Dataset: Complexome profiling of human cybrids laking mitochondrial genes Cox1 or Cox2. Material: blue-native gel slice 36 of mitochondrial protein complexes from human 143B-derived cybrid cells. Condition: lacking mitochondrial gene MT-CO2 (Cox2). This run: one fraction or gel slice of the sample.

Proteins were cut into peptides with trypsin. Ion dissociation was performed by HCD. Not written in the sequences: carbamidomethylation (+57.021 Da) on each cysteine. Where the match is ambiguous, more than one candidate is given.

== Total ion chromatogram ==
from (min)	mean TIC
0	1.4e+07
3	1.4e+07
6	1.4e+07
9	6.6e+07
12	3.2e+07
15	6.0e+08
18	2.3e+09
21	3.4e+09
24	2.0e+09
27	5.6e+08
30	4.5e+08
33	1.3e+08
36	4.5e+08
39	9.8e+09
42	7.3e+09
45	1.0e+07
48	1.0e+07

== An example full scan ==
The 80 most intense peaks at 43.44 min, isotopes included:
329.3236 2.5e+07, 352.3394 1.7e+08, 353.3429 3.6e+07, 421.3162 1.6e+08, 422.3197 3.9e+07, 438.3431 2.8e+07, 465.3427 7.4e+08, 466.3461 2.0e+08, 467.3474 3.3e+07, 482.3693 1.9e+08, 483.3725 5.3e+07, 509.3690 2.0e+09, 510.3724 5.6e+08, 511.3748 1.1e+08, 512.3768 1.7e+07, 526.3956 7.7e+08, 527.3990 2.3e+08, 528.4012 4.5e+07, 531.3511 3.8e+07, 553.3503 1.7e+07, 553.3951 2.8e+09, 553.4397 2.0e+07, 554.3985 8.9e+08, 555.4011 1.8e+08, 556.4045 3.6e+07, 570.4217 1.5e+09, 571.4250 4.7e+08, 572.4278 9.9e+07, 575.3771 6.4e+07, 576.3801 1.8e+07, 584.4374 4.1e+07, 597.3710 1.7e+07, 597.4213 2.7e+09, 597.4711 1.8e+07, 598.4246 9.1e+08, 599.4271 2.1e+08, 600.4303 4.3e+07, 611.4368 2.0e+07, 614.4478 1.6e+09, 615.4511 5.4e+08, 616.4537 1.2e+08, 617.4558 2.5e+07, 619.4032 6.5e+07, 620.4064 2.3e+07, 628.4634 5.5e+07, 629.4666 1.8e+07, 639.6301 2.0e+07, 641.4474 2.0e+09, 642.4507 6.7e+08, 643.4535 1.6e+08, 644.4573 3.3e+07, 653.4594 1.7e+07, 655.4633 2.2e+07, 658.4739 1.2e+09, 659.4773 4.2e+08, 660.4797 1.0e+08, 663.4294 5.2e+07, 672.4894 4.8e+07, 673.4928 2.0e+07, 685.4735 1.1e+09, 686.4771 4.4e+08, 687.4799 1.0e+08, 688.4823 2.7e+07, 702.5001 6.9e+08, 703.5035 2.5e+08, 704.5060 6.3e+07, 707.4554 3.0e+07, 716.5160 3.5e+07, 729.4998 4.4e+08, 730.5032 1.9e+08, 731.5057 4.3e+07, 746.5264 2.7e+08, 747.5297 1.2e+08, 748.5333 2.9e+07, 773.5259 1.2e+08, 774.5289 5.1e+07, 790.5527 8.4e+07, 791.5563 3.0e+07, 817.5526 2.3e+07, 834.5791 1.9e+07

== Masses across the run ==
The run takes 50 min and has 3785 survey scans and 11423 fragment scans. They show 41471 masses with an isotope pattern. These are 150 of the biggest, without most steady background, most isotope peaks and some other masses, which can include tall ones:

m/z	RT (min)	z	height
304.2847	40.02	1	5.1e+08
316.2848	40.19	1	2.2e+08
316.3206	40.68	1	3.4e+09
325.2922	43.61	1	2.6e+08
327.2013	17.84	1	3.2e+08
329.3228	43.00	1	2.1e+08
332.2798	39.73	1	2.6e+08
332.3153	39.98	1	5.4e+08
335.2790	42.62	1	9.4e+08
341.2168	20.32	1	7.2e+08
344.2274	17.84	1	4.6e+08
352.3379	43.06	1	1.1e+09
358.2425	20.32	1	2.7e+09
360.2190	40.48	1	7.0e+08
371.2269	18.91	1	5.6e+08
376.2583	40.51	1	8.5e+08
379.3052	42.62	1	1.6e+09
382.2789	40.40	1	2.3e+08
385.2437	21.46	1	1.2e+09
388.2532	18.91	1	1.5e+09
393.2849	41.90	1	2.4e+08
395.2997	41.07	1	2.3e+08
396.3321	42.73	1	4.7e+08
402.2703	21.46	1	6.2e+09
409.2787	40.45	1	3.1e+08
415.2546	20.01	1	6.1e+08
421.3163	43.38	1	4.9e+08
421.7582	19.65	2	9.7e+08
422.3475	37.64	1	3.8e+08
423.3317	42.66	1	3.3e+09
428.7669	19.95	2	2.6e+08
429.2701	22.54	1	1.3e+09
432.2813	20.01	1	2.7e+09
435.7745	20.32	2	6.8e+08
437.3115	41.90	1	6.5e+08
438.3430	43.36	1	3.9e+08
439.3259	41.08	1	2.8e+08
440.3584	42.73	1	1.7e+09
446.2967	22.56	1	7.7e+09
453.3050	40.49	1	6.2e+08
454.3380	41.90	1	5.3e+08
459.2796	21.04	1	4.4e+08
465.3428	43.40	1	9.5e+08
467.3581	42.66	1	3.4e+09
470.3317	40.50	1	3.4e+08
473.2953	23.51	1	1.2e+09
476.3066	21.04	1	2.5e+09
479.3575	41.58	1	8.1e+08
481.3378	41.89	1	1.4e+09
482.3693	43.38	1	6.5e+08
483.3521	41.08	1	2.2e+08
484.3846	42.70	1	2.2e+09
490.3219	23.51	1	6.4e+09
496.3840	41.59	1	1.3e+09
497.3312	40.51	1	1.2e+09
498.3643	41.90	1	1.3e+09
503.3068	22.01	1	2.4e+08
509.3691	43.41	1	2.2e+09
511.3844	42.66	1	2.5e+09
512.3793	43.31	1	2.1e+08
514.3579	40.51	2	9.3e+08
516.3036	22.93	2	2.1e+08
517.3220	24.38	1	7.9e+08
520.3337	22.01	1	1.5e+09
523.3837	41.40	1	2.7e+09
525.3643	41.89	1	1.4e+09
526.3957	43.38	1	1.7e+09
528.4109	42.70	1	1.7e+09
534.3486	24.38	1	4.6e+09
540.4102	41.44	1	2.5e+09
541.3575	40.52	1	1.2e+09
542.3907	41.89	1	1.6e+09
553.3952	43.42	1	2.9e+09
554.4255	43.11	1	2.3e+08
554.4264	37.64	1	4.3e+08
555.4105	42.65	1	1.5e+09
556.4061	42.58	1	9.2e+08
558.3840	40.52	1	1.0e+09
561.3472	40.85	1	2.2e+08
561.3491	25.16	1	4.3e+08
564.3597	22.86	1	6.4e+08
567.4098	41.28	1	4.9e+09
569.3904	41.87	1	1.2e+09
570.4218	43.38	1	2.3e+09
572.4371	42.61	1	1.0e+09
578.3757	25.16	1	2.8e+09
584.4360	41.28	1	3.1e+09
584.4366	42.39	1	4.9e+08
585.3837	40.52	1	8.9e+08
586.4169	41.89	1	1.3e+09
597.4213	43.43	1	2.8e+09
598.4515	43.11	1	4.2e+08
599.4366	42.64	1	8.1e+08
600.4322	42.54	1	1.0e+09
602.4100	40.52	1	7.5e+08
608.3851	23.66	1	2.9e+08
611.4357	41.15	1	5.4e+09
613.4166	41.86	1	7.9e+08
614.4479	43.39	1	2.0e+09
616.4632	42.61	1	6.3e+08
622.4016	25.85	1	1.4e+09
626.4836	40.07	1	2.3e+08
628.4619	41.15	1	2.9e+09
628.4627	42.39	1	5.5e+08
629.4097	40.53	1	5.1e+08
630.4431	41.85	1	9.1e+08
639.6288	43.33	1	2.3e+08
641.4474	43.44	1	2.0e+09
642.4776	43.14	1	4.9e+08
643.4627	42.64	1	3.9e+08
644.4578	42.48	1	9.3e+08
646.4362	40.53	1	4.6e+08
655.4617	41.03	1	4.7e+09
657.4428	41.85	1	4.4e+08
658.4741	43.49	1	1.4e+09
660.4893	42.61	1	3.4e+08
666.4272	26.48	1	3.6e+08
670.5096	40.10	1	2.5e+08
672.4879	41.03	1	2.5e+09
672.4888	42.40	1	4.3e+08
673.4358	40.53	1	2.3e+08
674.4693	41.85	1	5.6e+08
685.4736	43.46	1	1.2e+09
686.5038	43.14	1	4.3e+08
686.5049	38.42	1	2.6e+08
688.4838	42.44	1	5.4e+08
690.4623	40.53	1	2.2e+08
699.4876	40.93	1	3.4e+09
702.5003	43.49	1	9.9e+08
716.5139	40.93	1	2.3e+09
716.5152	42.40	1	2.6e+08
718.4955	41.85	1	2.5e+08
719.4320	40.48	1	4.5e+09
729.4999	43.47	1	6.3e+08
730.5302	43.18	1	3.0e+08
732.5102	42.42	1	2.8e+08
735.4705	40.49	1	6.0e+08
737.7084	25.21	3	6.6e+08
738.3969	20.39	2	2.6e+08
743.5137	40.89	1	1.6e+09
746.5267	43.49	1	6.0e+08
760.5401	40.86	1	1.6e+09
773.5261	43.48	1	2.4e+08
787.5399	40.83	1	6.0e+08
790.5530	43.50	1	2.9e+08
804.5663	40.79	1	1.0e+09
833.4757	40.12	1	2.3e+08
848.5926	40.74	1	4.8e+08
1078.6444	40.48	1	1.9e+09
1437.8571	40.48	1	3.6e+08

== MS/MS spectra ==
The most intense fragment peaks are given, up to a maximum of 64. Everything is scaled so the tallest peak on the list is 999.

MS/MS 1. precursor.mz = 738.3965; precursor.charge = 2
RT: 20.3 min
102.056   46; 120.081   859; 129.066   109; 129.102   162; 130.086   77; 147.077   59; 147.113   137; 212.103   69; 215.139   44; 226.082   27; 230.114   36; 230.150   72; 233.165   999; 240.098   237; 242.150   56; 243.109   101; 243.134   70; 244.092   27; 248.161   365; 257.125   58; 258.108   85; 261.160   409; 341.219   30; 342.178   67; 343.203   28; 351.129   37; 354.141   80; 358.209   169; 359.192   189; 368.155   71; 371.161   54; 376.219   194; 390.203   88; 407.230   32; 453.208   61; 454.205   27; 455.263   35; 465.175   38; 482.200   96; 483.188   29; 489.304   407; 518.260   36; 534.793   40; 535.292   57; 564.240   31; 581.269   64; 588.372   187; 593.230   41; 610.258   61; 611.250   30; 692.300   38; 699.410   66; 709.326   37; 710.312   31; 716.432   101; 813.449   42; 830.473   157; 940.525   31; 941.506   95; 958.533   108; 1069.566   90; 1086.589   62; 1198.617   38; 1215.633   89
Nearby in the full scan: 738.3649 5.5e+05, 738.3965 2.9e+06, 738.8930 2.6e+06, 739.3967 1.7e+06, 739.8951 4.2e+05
Ion assignments:
y1 +K: 147.113
y2 +T: 248.161
y3 +Q: 376.219
y4 +L: 489.304
y5 +V: 588.372
y6 +Q: 716.432
y7 +N: 830.473
y8 +Q: 958.533
y9 +Q: 1086.589
y10 +E: 1215.633
b2 +FL: 261.160
b3 +E: 390.203
b4 +Q: 518.260
y1-H2O: 129.102
y1-NH3: 130.086
y2-H2O: 230.150
y3-H2O: 358.209
y3-NH3: 359.192
y6-NH3: 699.410
y7-NH3: 813.449
y7-NH3^2+: 407.230
y8-H2O: 940.525
y8-NH3: 941.506
y9-NH3: 1069.566
y9-H2O^2+: 534.793
y10-NH3: 1198.617
a2: 233.165
internal QT-H2O: 212.103
internal LE-CO: 215.139
internal QT: 230.114
internal EQ-H2O: 240.098
internal LQ: 242.150
internal QN: 243.109
internal LE: 243.134
internal QQ: 257.125
internal EQ: 258.108
internal QVL: 341.219
internal NQV: 342.178
internal NQVL: 455.263
imm E: 102.056
imm F: 120.081
Proposed sequence: FLEQQNQVLQTK
Reliability: very strong, 99%
Not ruled out: none
Source protein: Keratin, type II cytoskeletal 2 epidermal (KRT2, P35908) (or a close relative), a common contaminant

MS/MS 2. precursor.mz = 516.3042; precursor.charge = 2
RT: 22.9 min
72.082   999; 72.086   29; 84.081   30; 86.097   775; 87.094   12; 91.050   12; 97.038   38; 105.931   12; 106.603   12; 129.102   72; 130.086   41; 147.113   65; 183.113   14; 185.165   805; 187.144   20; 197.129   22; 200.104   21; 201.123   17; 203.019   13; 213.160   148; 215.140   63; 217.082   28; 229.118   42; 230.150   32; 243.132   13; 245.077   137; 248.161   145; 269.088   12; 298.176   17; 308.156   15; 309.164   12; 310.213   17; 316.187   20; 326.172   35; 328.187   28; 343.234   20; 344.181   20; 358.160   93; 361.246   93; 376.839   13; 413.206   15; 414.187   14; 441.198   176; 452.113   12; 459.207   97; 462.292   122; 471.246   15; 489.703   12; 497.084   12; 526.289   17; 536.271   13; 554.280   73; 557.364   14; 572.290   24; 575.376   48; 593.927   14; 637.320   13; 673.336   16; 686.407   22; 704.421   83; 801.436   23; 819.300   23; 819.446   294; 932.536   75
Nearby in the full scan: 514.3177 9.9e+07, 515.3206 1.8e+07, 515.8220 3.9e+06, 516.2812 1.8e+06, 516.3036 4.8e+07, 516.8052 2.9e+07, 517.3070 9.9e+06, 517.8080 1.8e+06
Ion assignments:
y1 +K: 147.113
y2 +T: 248.161
y3 +L: 361.246
y4 +T: 462.292
y5 +L: 575.376
y6 +E: 704.421
y7 +D: 819.446
y8 +L: 932.536
b2 +VL: 213.160
b3 +D: 328.187
y1-H2O: 129.102
y1-NH3: 130.086
y2-H2O: 230.150
y3-H2O: 343.234
y5-H2O: 557.364
y6-H2O: 686.407
y7-H2O: 801.436
a2: 185.165
internal LT-CO: 187.144
internal LT-H2O: 197.129
internal LD-CO: 201.123
internal LT: 215.140
internal DE-CO: 217.082
internal LD: 229.118
internal EL: 243.132
internal DE: 245.077
internal TLT-H2O: 298.176
internal TLT: 316.187
internal ELT-H2O: 326.172
internal ELT: 344.181
internal LDE: 358.160
internal DELT: 459.207
internal LDEL: 471.246
imm V: 72.082
imm K-NH3: 84.081
imm L/I: 86.097
Proposed sequence: VLDELTLTK
Reliability: very strong, 99%
Not ruled out: none
Source protein: Keratin, type I cytoskeletal 10 (KRT10, P13645) (or a close relative), a common contaminant

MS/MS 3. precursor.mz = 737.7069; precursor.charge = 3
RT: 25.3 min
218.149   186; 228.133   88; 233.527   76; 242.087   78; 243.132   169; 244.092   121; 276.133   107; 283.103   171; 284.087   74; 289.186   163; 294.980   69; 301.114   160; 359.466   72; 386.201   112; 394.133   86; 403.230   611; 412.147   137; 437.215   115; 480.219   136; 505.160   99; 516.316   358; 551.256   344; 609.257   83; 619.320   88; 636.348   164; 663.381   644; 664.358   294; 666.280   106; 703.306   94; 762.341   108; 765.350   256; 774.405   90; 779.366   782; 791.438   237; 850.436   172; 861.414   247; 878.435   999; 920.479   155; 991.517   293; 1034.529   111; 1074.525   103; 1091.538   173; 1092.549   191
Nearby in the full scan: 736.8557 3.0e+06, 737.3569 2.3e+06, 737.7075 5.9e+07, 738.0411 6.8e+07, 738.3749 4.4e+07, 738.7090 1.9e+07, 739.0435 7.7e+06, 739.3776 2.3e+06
Ion assignments:
y2 +AK: 218.149
y3 +A: 289.186
y4 +N: 403.230
y5 +I: 516.316
y6 +F: 663.381
y7 +Q: 791.438
y8 +E: 920.479
y9 +N: 1034.529
y10 +G: 1091.538
b4: 437.215
b5 +N: 551.256
b5^2+: 276.133
b7 +ID: 779.366
b8 +V: 878.435
b9 +L: 991.517
y4-NH3: 386.201
y7-NH3: 774.405
y10-NH3: 1074.525
b7-NH3: 762.341
b8-NH3: 861.414
a8: 850.436
internal NI: 228.133
internal LE: 243.132
internal NE: 244.092
internal EGN-H2O: 283.103
internal EGN: 301.114
internal HNID: 480.219
y10 13C: 1092.549
Proposed sequence: LGEHNIDVLEGNEQFINAAK
Reliability: very strong, 99%
Not ruled out: none
Source protein: Trypsin (P00761, Sus scrofa), a common contaminant

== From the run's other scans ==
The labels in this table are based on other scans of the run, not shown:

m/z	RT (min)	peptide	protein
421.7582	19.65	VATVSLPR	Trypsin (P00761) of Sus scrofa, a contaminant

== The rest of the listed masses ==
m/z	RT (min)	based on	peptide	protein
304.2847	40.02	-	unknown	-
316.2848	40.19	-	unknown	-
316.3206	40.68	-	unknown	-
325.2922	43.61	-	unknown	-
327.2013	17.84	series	likely an ethoxylated polymer, one of a series 44.026 Da apart in neutral mass	-
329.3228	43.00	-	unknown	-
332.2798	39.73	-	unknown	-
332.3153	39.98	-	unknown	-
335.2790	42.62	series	likely an ethoxylated polymer, one of a series 44.026 Da apart in neutral mass	-
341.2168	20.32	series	likely an ethoxylated polymer, one of a series 44.026 Da apart in neutral mass	-
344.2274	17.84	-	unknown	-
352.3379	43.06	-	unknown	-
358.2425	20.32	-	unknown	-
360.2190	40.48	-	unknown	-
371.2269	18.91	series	likely an ethoxylated polymer, one of a series 44.026 Da apart in neutral mass	-
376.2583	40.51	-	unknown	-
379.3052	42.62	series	likely an ethoxylated polymer, one of a series 44.026 Da apart in neutral mass	-
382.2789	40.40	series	likely an ethoxylated polymer, one of a series 44.026 Da apart in neutral mass	-
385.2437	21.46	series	likely an ethoxylated polymer, one of a series 44.026 Da apart in neutral mass	-
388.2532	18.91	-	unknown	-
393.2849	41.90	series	likely an ethoxylated polymer, one of a series 44.026 Da apart in neutral mass	-
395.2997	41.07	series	likely an ethoxylated polymer, one of a series 44.026 Da apart in neutral mass	-
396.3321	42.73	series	likely an ethoxylated polymer, one of a series 44.026 Da apart in neutral mass	-
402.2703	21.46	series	likely an ethoxylated polymer, one of a series 44.026 Da apart in neutral mass	-
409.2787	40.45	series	likely an ethoxylated polymer, one of a series 44.026 Da apart in neutral mass	-
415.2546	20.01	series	likely an ethoxylated polymer, one of a series 44.026 Da apart in neutral mass	-
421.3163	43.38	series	likely an ethoxylated polymer, one of a series 44.026 Da apart in neutral mass	-
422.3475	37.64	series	likely an ethoxylated polymer, one of a series 44.026 Da apart in neutral mass	-
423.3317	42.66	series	likely an ethoxylated polymer, one of a series 44.026 Da apart in neutral mass	-
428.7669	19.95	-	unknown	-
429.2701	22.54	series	likely an ethoxylated polymer, one of a series 44.026 Da apart in neutral mass	-
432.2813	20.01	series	likely an ethoxylated polymer, one of a series 44.026 Da apart in neutral mass	-
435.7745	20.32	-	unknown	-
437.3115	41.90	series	likely an ethoxylated polymer, one of a series 44.026 Da apart in neutral mass	-
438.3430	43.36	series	likely an ethoxylated polymer, one of a series 44.026 Da apart in neutral mass	-
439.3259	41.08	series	likely an ethoxylated polymer, one of a series 44.026 Da apart in neutral mass	-
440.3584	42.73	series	likely an ethoxylated polymer, one of a series 44.026 Da apart in neutral mass	-
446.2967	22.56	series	likely an ethoxylated polymer, one of a series 44.026 Da apart in neutral mass	-
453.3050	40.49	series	likely an ethoxylated polymer, one of a series 44.026 Da apart in neutral mass	-
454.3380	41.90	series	likely an ethoxylated polymer, one of a series 44.026 Da apart in neutral mass	-
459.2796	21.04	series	likely an ethoxylated polymer, one of a series 44.026 Da apart in neutral mass	-
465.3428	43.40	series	likely an ethoxylated polymer, one of a series 44.026 Da apart in neutral mass	-
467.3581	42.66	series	likely an ethoxylated polymer, one of a series 44.026 Da apart in neutral mass	-
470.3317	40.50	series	likely an ethoxylated polymer, one of a series 44.026 Da apart in neutral mass	-
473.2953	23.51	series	likely an ethoxylated polymer, one of a series 44.026 Da apart in neutral mass	-
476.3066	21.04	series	likely an ethoxylated polymer, one of a series 44.026 Da apart in neutral mass	-
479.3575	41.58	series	likely an ethoxylated polymer, one of a series 44.026 Da apart in neutral mass	-
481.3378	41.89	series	likely an ethoxylated polymer, one of a series 44.026 Da apart in neutral mass	-
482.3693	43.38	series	likely an ethoxylated polymer, one of a series 44.026 Da apart in neutral mass	-
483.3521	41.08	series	likely an ethoxylated polymer, one of a series 44.026 Da apart in neutral mass	-
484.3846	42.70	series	likely an ethoxylated polymer, one of a series 44.026 Da apart in neutral mass	-
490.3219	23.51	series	likely an ethoxylated polymer, one of a series 44.026 Da apart in neutral mass	-
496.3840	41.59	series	likely an ethoxylated polymer, one of a series 44.026 Da apart in neutral mass	-
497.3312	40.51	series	likely an ethoxylated polymer, one of a series 44.026 Da apart in neutral mass	-
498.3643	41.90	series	likely an ethoxylated polymer, one of a series 44.026 Da apart in neutral mass	-
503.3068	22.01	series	likely an ethoxylated polymer, one of a series 44.026 Da apart in neutral mass	-
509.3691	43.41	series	likely an ethoxylated polymer, one of a series 44.026 Da apart in neutral mass	-
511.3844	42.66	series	likely an ethoxylated polymer, one of a series 44.026 Da apart in neutral mass	-
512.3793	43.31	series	likely an ethoxylated polymer, one of a series 44.026 Da apart in neutral mass	-
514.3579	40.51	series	likely an ethoxylated polymer, one of a series 44.026 Da apart in neutral mass	-
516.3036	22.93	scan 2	VLDELTLTK	KRT10 (or a close relative), a contaminant
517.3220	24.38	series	likely an ethoxylated polymer, one of a series 44.026 Da apart in neutral mass	-
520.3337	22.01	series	likely an ethoxylated polymer, one of a series 44.026 Da apart in neutral mass	-
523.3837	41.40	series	likely an ethoxylated polymer, one of a series 44.026 Da apart in neutral mass	-
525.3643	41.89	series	likely an ethoxylated polymer, one of a series 44.026 Da apart in neutral mass	-
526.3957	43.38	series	likely an ethoxylated polymer, one of a series 44.026 Da apart in neutral mass	-
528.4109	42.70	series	likely an ethoxylated polymer, one of a series 44.026 Da apart in neutral mass	-
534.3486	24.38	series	likely an ethoxylated polymer, one of a series 44.026 Da apart in neutral mass	-
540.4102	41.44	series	likely an ethoxylated polymer, one of a series 44.026 Da apart in neutral mass	-
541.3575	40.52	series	likely an ethoxylated polymer, one of a series 44.026 Da apart in neutral mass	-
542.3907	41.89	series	likely an ethoxylated polymer, one of a series 44.026 Da apart in neutral mass	-
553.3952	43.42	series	likely an ethoxylated polymer, one of a series 44.026 Da apart in neutral mass	-
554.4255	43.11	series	likely an ethoxylated polymer, one of a series 44.026 Da apart in neutral mass	-
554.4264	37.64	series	likely an ethoxylated polymer, one of a series 44.026 Da apart in neutral mass	-
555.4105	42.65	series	likely an ethoxylated polymer, one of a series 44.026 Da apart in neutral mass	-
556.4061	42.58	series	likely an ethoxylated polymer, one of a series 44.026 Da apart in neutral mass	-
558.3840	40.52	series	likely an ethoxylated polymer, one of a series 44.026 Da apart in neutral mass	-
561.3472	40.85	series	likely an ethoxylated polymer, one of a series 44.026 Da apart in neutral mass	-
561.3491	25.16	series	likely an ethoxylated polymer, one of a series 44.026 Da apart in neutral mass	-
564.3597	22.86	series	likely an ethoxylated polymer, one of a series 44.026 Da apart in neutral mass	-
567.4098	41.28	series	likely an ethoxylated polymer, one of a series 44.026 Da apart in neutral mass	-
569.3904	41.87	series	likely an ethoxylated polymer, one of a series 44.026 Da apart in neutral mass	-
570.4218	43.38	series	likely an ethoxylated polymer, one of a series 44.026 Da apart in neutral mass	-
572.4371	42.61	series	likely an ethoxylated polymer, one of a series 44.026 Da apart in neutral mass	-
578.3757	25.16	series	likely an ethoxylated polymer, one of a series 44.026 Da apart in neutral mass	-
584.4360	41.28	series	likely an ethoxylated polymer, one of a series 44.026 Da apart in neutral mass	-
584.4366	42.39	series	likely an ethoxylated polymer, one of a series 44.026 Da apart in neutral mass	-
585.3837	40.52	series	likely an ethoxylated polymer, one of a series 44.026 Da apart in neutral mass	-
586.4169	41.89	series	likely an ethoxylated polymer, one of a series 44.026 Da apart in neutral mass	-
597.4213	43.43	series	likely an ethoxylated polymer, one of a series 44.026 Da apart in neutral mass	-
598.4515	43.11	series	likely an ethoxylated polymer, one of a series 44.026 Da apart in neutral mass	-
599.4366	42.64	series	likely an ethoxylated polymer, one of a series 44.026 Da apart in neutral mass	-
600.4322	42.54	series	likely an ethoxylated polymer, one of a series 44.026 Da apart in neutral mass	-
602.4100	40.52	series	likely an ethoxylated polymer, one of a series 44.026 Da apart in neutral mass	-
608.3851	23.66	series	likely an ethoxylated polymer, one of a series 44.026 Da apart in neutral mass	-
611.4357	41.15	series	likely an ethoxylated polymer, one of a series 44.026 Da apart in neutral mass	-
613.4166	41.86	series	likely an ethoxylated polymer, one of a series 44.026 Da apart in neutral mass	-
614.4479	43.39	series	likely an ethoxylated polymer, one of a series 44.026 Da apart in neutral mass	-
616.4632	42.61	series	likely an ethoxylated polymer, one of a series 44.026 Da apart in neutral mass	-
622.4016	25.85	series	likely an ethoxylated polymer, one of a series 44.026 Da apart in neutral mass	-
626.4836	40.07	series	likely an ethoxylated polymer, one of a series 44.026 Da apart in neutral mass	-
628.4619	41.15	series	likely an ethoxylated polymer, one of a series 44.026 Da apart in neutral mass	-
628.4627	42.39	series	likely an ethoxylated polymer, one of a series 44.026 Da apart in neutral mass	-
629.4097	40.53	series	likely an ethoxylated polymer, one of a series 44.026 Da apart in neutral mass	-
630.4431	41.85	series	likely an ethoxylated polymer, one of a series 44.026 Da apart in neutral mass	-
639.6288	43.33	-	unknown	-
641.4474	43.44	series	likely an ethoxylated polymer, one of a series 44.026 Da apart in neutral mass	-
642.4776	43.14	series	likely an ethoxylated polymer, one of a series 44.026 Da apart in neutral mass	-
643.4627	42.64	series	likely an ethoxylated polymer, one of a series 44.026 Da apart in neutral mass	-
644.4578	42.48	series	likely an ethoxylated polymer, one of a series 44.026 Da apart in neutral mass	-
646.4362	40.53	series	likely an ethoxylated polymer, one of a series 44.026 Da apart in neutral mass	-
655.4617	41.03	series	likely an ethoxylated polymer, one of a series 44.026 Da apart in neutral mass	-
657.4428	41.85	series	likely an ethoxylated polymer, one of a series 44.026 Da apart in neutral mass	-
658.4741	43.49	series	likely an ethoxylated polymer, one of a series 44.026 Da apart in neutral mass	-
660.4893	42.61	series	likely an ethoxylated polymer, one of a series 44.026 Da apart in neutral mass	-
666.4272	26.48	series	likely an ethoxylated polymer, one of a series 44.026 Da apart in neutral mass	-
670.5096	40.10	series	likely an ethoxylated polymer, one of a series 44.026 Da apart in neutral mass	-
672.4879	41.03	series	likely an ethoxylated polymer, one of a series 44.026 Da apart in neutral mass	-
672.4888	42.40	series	likely an ethoxylated polymer, one of a series 44.026 Da apart in neutral mass	-
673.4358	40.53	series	likely an ethoxylated polymer, one of a series 44.026 Da apart in neutral mass	-
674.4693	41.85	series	likely an ethoxylated polymer, one of a series 44.026 Da apart in neutral mass	-
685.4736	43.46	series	likely an ethoxylated polymer, one of a series 44.026 Da apart in neutral mass	-
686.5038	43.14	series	likely an ethoxylated polymer, one of a series 44.026 Da apart in neutral mass	-
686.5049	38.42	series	likely an ethoxylated polymer, one of a series 44.026 Da apart in neutral mass	-
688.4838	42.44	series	likely an ethoxylated polymer, one of a series 44.026 Da apart in neutral mass	-
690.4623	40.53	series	likely an ethoxylated polymer, one of a series 44.026 Da apart in neutral mass	-
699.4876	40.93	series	likely an ethoxylated polymer, one of a series 44.026 Da apart in neutral mass	-
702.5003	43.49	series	likely an ethoxylated polymer, one of a series 44.026 Da apart in neutral mass	-
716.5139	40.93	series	likely an ethoxylated polymer, one of a series 44.026 Da apart in neutral mass	-
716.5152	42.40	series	likely an ethoxylated polymer, one of a series 44.026 Da apart in neutral mass	-
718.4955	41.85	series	likely an ethoxylated polymer, one of a series 44.026 Da apart in neutral mass	-
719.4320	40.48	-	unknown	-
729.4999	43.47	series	likely an ethoxylated polymer, one of a series 44.026 Da apart in neutral mass	-
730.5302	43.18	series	likely an ethoxylated polymer, one of a series 44.026 Da apart in neutral mass	-
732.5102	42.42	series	likely an ethoxylated polymer, one of a series 44.026 Da apart in neutral mass	-
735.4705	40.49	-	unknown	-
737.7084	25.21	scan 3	LGEHNIDVLEGNEQFINAAK	Trypsin (P00761) of Sus scrofa, a contaminant
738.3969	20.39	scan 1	FLEQQNQVLQTK	KRT2 (or a close relative), a contaminant
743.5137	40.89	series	likely an ethoxylated polymer, one of a series 44.026 Da apart in neutral mass	-
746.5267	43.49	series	likely an ethoxylated polymer, one of a series 44.026 Da apart in neutral mass	-
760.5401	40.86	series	likely an ethoxylated polymer, one of a series 44.026 Da apart in neutral mass	-
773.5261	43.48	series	likely an ethoxylated polymer, one of a series 44.026 Da apart in neutral mass	-
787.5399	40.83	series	likely an ethoxylated polymer, one of a series 44.026 Da apart in neutral mass	-
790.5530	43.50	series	likely an ethoxylated polymer, one of a series 44.026 Da apart in neutral mass	-
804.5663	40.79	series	likely an ethoxylated polymer, one of a series 44.026 Da apart in neutral mass	-
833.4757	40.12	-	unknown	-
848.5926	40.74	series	likely an ethoxylated polymer, one of a series 44.026 Da apart in neutral mass	-
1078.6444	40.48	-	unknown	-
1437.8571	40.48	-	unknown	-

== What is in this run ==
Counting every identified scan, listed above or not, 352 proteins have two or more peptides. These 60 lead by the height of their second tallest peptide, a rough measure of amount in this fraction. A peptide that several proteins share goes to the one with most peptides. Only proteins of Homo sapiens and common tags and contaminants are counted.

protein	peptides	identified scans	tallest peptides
Trypsin (P00761, Sus scrofa), a common contaminant	10	18	9.7e+08 6.6e+08 3.9e+08
Keratin, type I cytoskeletal 10 (KRT10, P13645), a common contaminant	33	72	2.8e+08 2.1e+08 2.0e+08
Keratin, type II cytoskeletal 1 (KRT1, P04264), a common contaminant	29	51	1.9e+08 1.6e+08 1.3e+08
Keratin, type II cytoskeletal 2 epidermal (KRT2, P35908), a common contaminant	35	45	2.6e+08 1.4e+08 8.4e+07
Non-selective voltage-gated ion channel VDAC2 (VDAC2, P45880)	10	15	1.4e+08 1.4e+08 1.1e+08
T-complex protein 1 subunit theta (CCT8, P50990)	33	45	1.3e+08 1.1e+08 7.7e+07
Hexokinase-1 (HK1, P19367)	47	76	1.1e+08 1.0e+08 9.9e+07
T-complex protein 1 subunit gamma (CCT3, P49368)	31	45	9.6e+07 8.8e+07 8.7e+07
T-complex protein 1 subunit zeta (CCT6A, P40227)	26	38	1.2e+08 7.6e+07 6.7e+07
T-complex protein 1 subunit alpha (TCP1, P17987)	30	48	8.9e+07 7.5e+07 7.1e+07
T-complex protein 1 subunit delta (CCT4, P50991)	25	39	9.4e+07 7.2e+07 5.9e+07
Filamin-A (FLNA, P21333)	101	156	7.2e+07 6.3e+07 6.2e+07
T-complex protein 1 subunit beta (CCT2, P78371)	33	58	9.0e+07 5.9e+07 3.9e+07
Non-selective voltage-gated ion channel VDAC1 (VDAC1, P21796)	16	30	1.2e+08 5.7e+07 5.1e+07
T-complex protein 1 subunit epsilon (CCT5, P48643)	32	50	5.5e+07 5.4e+07 5.3e+07
Early endosome antigen 1 (EEA1, Q15075)	73	121	5.9e+07 5.0e+07 4.7e+07
T-complex protein 1 subunit eta (CCT7, Q99832)	36	53	9.2e+07 4.8e+07 4.4e+07
Annexin A2 (ANXA2, P07355)	24	34	4.3e+07 3.7e+07 3.3e+07
Triosephosphate isomerase (TPI1, P60174)	11	15	5.7e+07 3.7e+07 2.2e+07
Keratin, type I cytoskeletal 9 (KRT9, P35527), a common contaminant	20	31	5.2e+07 3.2e+07 2.2e+07
Propionyl-CoA carboxylase alpha chain, mitochondrial (PCCA, P05165)	34	49	3.4e+07 3.1e+07 3.0e+07
MICOS complex subunit MIC60 (IMMT, Q16891)	29	42	3.1e+07 3.1e+07 2.8e+07
Serine hydroxymethyltransferase, mitochondrial (SHMT2, P34897)	22	29	5.3e+07 3.1e+07 3.1e+07
Glyceraldehyde-3-phosphate dehydrogenase (GAPDH, P04406)	13	21	4.2e+07 2.7e+07 2.5e+07
Prohibitin-2 (PHB2, Q99623)	13	17	2.7e+07 2.7e+07 2.5e+07
Dolichyl-diphosphooligosaccharide--protein glycosyltransferase 48 kDa subunit (DDOST, P39656)	14	15	3.3e+07 2.6e+07 2.2e+07
Dolichyl-diphosphooligosaccharide--protein glycosyltransferase subunit 1 (RPN1, P04843)	32	40	2.5e+07 2.5e+07 2.4e+07
Propionyl-CoA carboxylase beta chain, mitochondrial (PCCB, P05166)	20	27	3.6e+07 2.5e+07 2.1e+07
Cofilin-1 (CFL1, P23528)	11	14	5.3e+07 2.5e+07 2.3e+07
Non-selective voltage-gated ion channel VDAC3 (VDAC3, Q9Y277)	10	13	2.9e+07 2.5e+07 1.9e+07
ATP synthase F(1) complex subunit alpha, mitochondrial (ATP5F1A, P25705)	20	24	2.6e+07 2.4e+07 2.3e+07
Kinesin-1 heavy chain (KIF5B, P33176)	44	66	3.0e+07 2.3e+07 2.1e+07
Dolichyl-diphosphooligosaccharide--protein glycosyltransferase subunit 2 (RPN2, P04844)	23	28	2.5e+07 2.3e+07 1.7e+07
Prohibitin 1 (PHB1, P35232)	13	16	2.7e+07 2.3e+07 2.3e+07
Cytoplasmic dynein 1 heavy chain 1 (DYNC1H1, Q14204)	175	213	2.2e+07 2.1e+07 2.1e+07
Ubiquitin-ribosomal protein eL40 fusion protein (UBA52, P62987) (or a close relative)	5	6	2.4e+07 2.1e+07 1.9e+07
Heat shock cognate 71 kDa protein (HSPA8, P11142)	16	23	2.1e+07 2.0e+07 1.6e+07
ATP synthase F(1) complex subunit beta, mitochondrial (ATP5F1B, P06576)	21	28	2.3e+07 1.9e+07 1.5e+07
Macrophage migration inhibitory factor (MIF, P14174)	3	5	2.4e+07 1.9e+07 1.3e+06
Dolichyl-diphosphooligosaccharide--protein glycosyltransferase subunit DAD1 (DAD1, P61803)	3	4	2.3e+07 1.9e+07 1.7e+07
Single-stranded DNA-binding protein, mitochondrial (SSBP1, Q04837)	9	14	2.3e+07 1.7e+07 1.4e+07
Cytoskeleton-associated protein 4 (CKAP4, Q07065)	26	38	2.5e+07 1.6e+07 1.6e+07
Microtubule-actin cross-linking factor 1, isoforms 1/2/3/4/5 (MACF1, Q9UPN3)	121	139	1.8e+07 1.4e+07 1.1e+07
Fructose-bisphosphate aldolase A (ALDOA, P04075)	11	16	1.8e+07 1.4e+07 8.8e+06
Reticulon-4 (RTN4, Q9NQC3)	8	10	1.8e+07 1.4e+07 9.6e+06
MICOS complex subunit MIC19 (CHCHD3, Q9NX63)	8	10	2.3e+07 1.3e+07 6.3e+06
Eukaryotic translation initiation factor 3 subunit A (EIF3A, Q14152)	30	34	1.5e+07 1.2e+07 1.0e+07
Dolichyl-diphosphooligosaccharide--protein glycosyltransferase subunit STT3A (STT3A, P46977)	9	11	1.3e+07 1.2e+07 1.0e+07
Myosin-9 (MYH9, P35579)	47	61	1.3e+07 1.1e+07 1.0e+07
Kinesin light chain 1 (KLC1, Q07866)	22	24	1.7e+07 1.1e+07 1.1e+07
Endoplasmic reticulum chaperone BiP (HSPA5, P11021)	20	24	2.1e+07 1.1e+07 8.2e+06
Tubulin alpha-1B chain (TUBA1B, P68363) (or a close relative)	11	16	1.3e+07 1.1e+07 1.1e+07
Peroxiredoxin-4 (PRDX4, Q13162)	8	13	1.1e+07 1.1e+07 9.1e+06
Eukaryotic translation initiation factor 3 subunit B (EIF3B, P55884)	22	30	1.3e+07 1.0e+07 9.8e+06
Superoxide dismutase [Mn], mitochondrial (SOD2, P04179)	7	11	2.6e+07 9.8e+06 6.9e+06
Keratin, type II cytoskeletal 5 (KRT5, P13647), a common contaminant	10	10	1.5e+07 9.8e+06 9.4e+06
Large ribosomal subunit protein uL1 (RPL10A, P62906)	7	7	1.2e+07 9.6e+06 3.9e+06
Eukaryotic translation initiation factor 3 subunit I (EIF3I, Q13347)	10	12	9.8e+06 9.3e+06 6.0e+06
Regulator of microtubule dynamics protein 3 (RMDN3, Q96TC7)	14	15	1.2e+07 9.1e+06 7.1e+06
NADH dehydrogenase [ubiquinone] 1 beta subcomplex subunit 10 (NDUFB10, O96000)	3	4	2.6e+07 9.0e+06 6.6e+05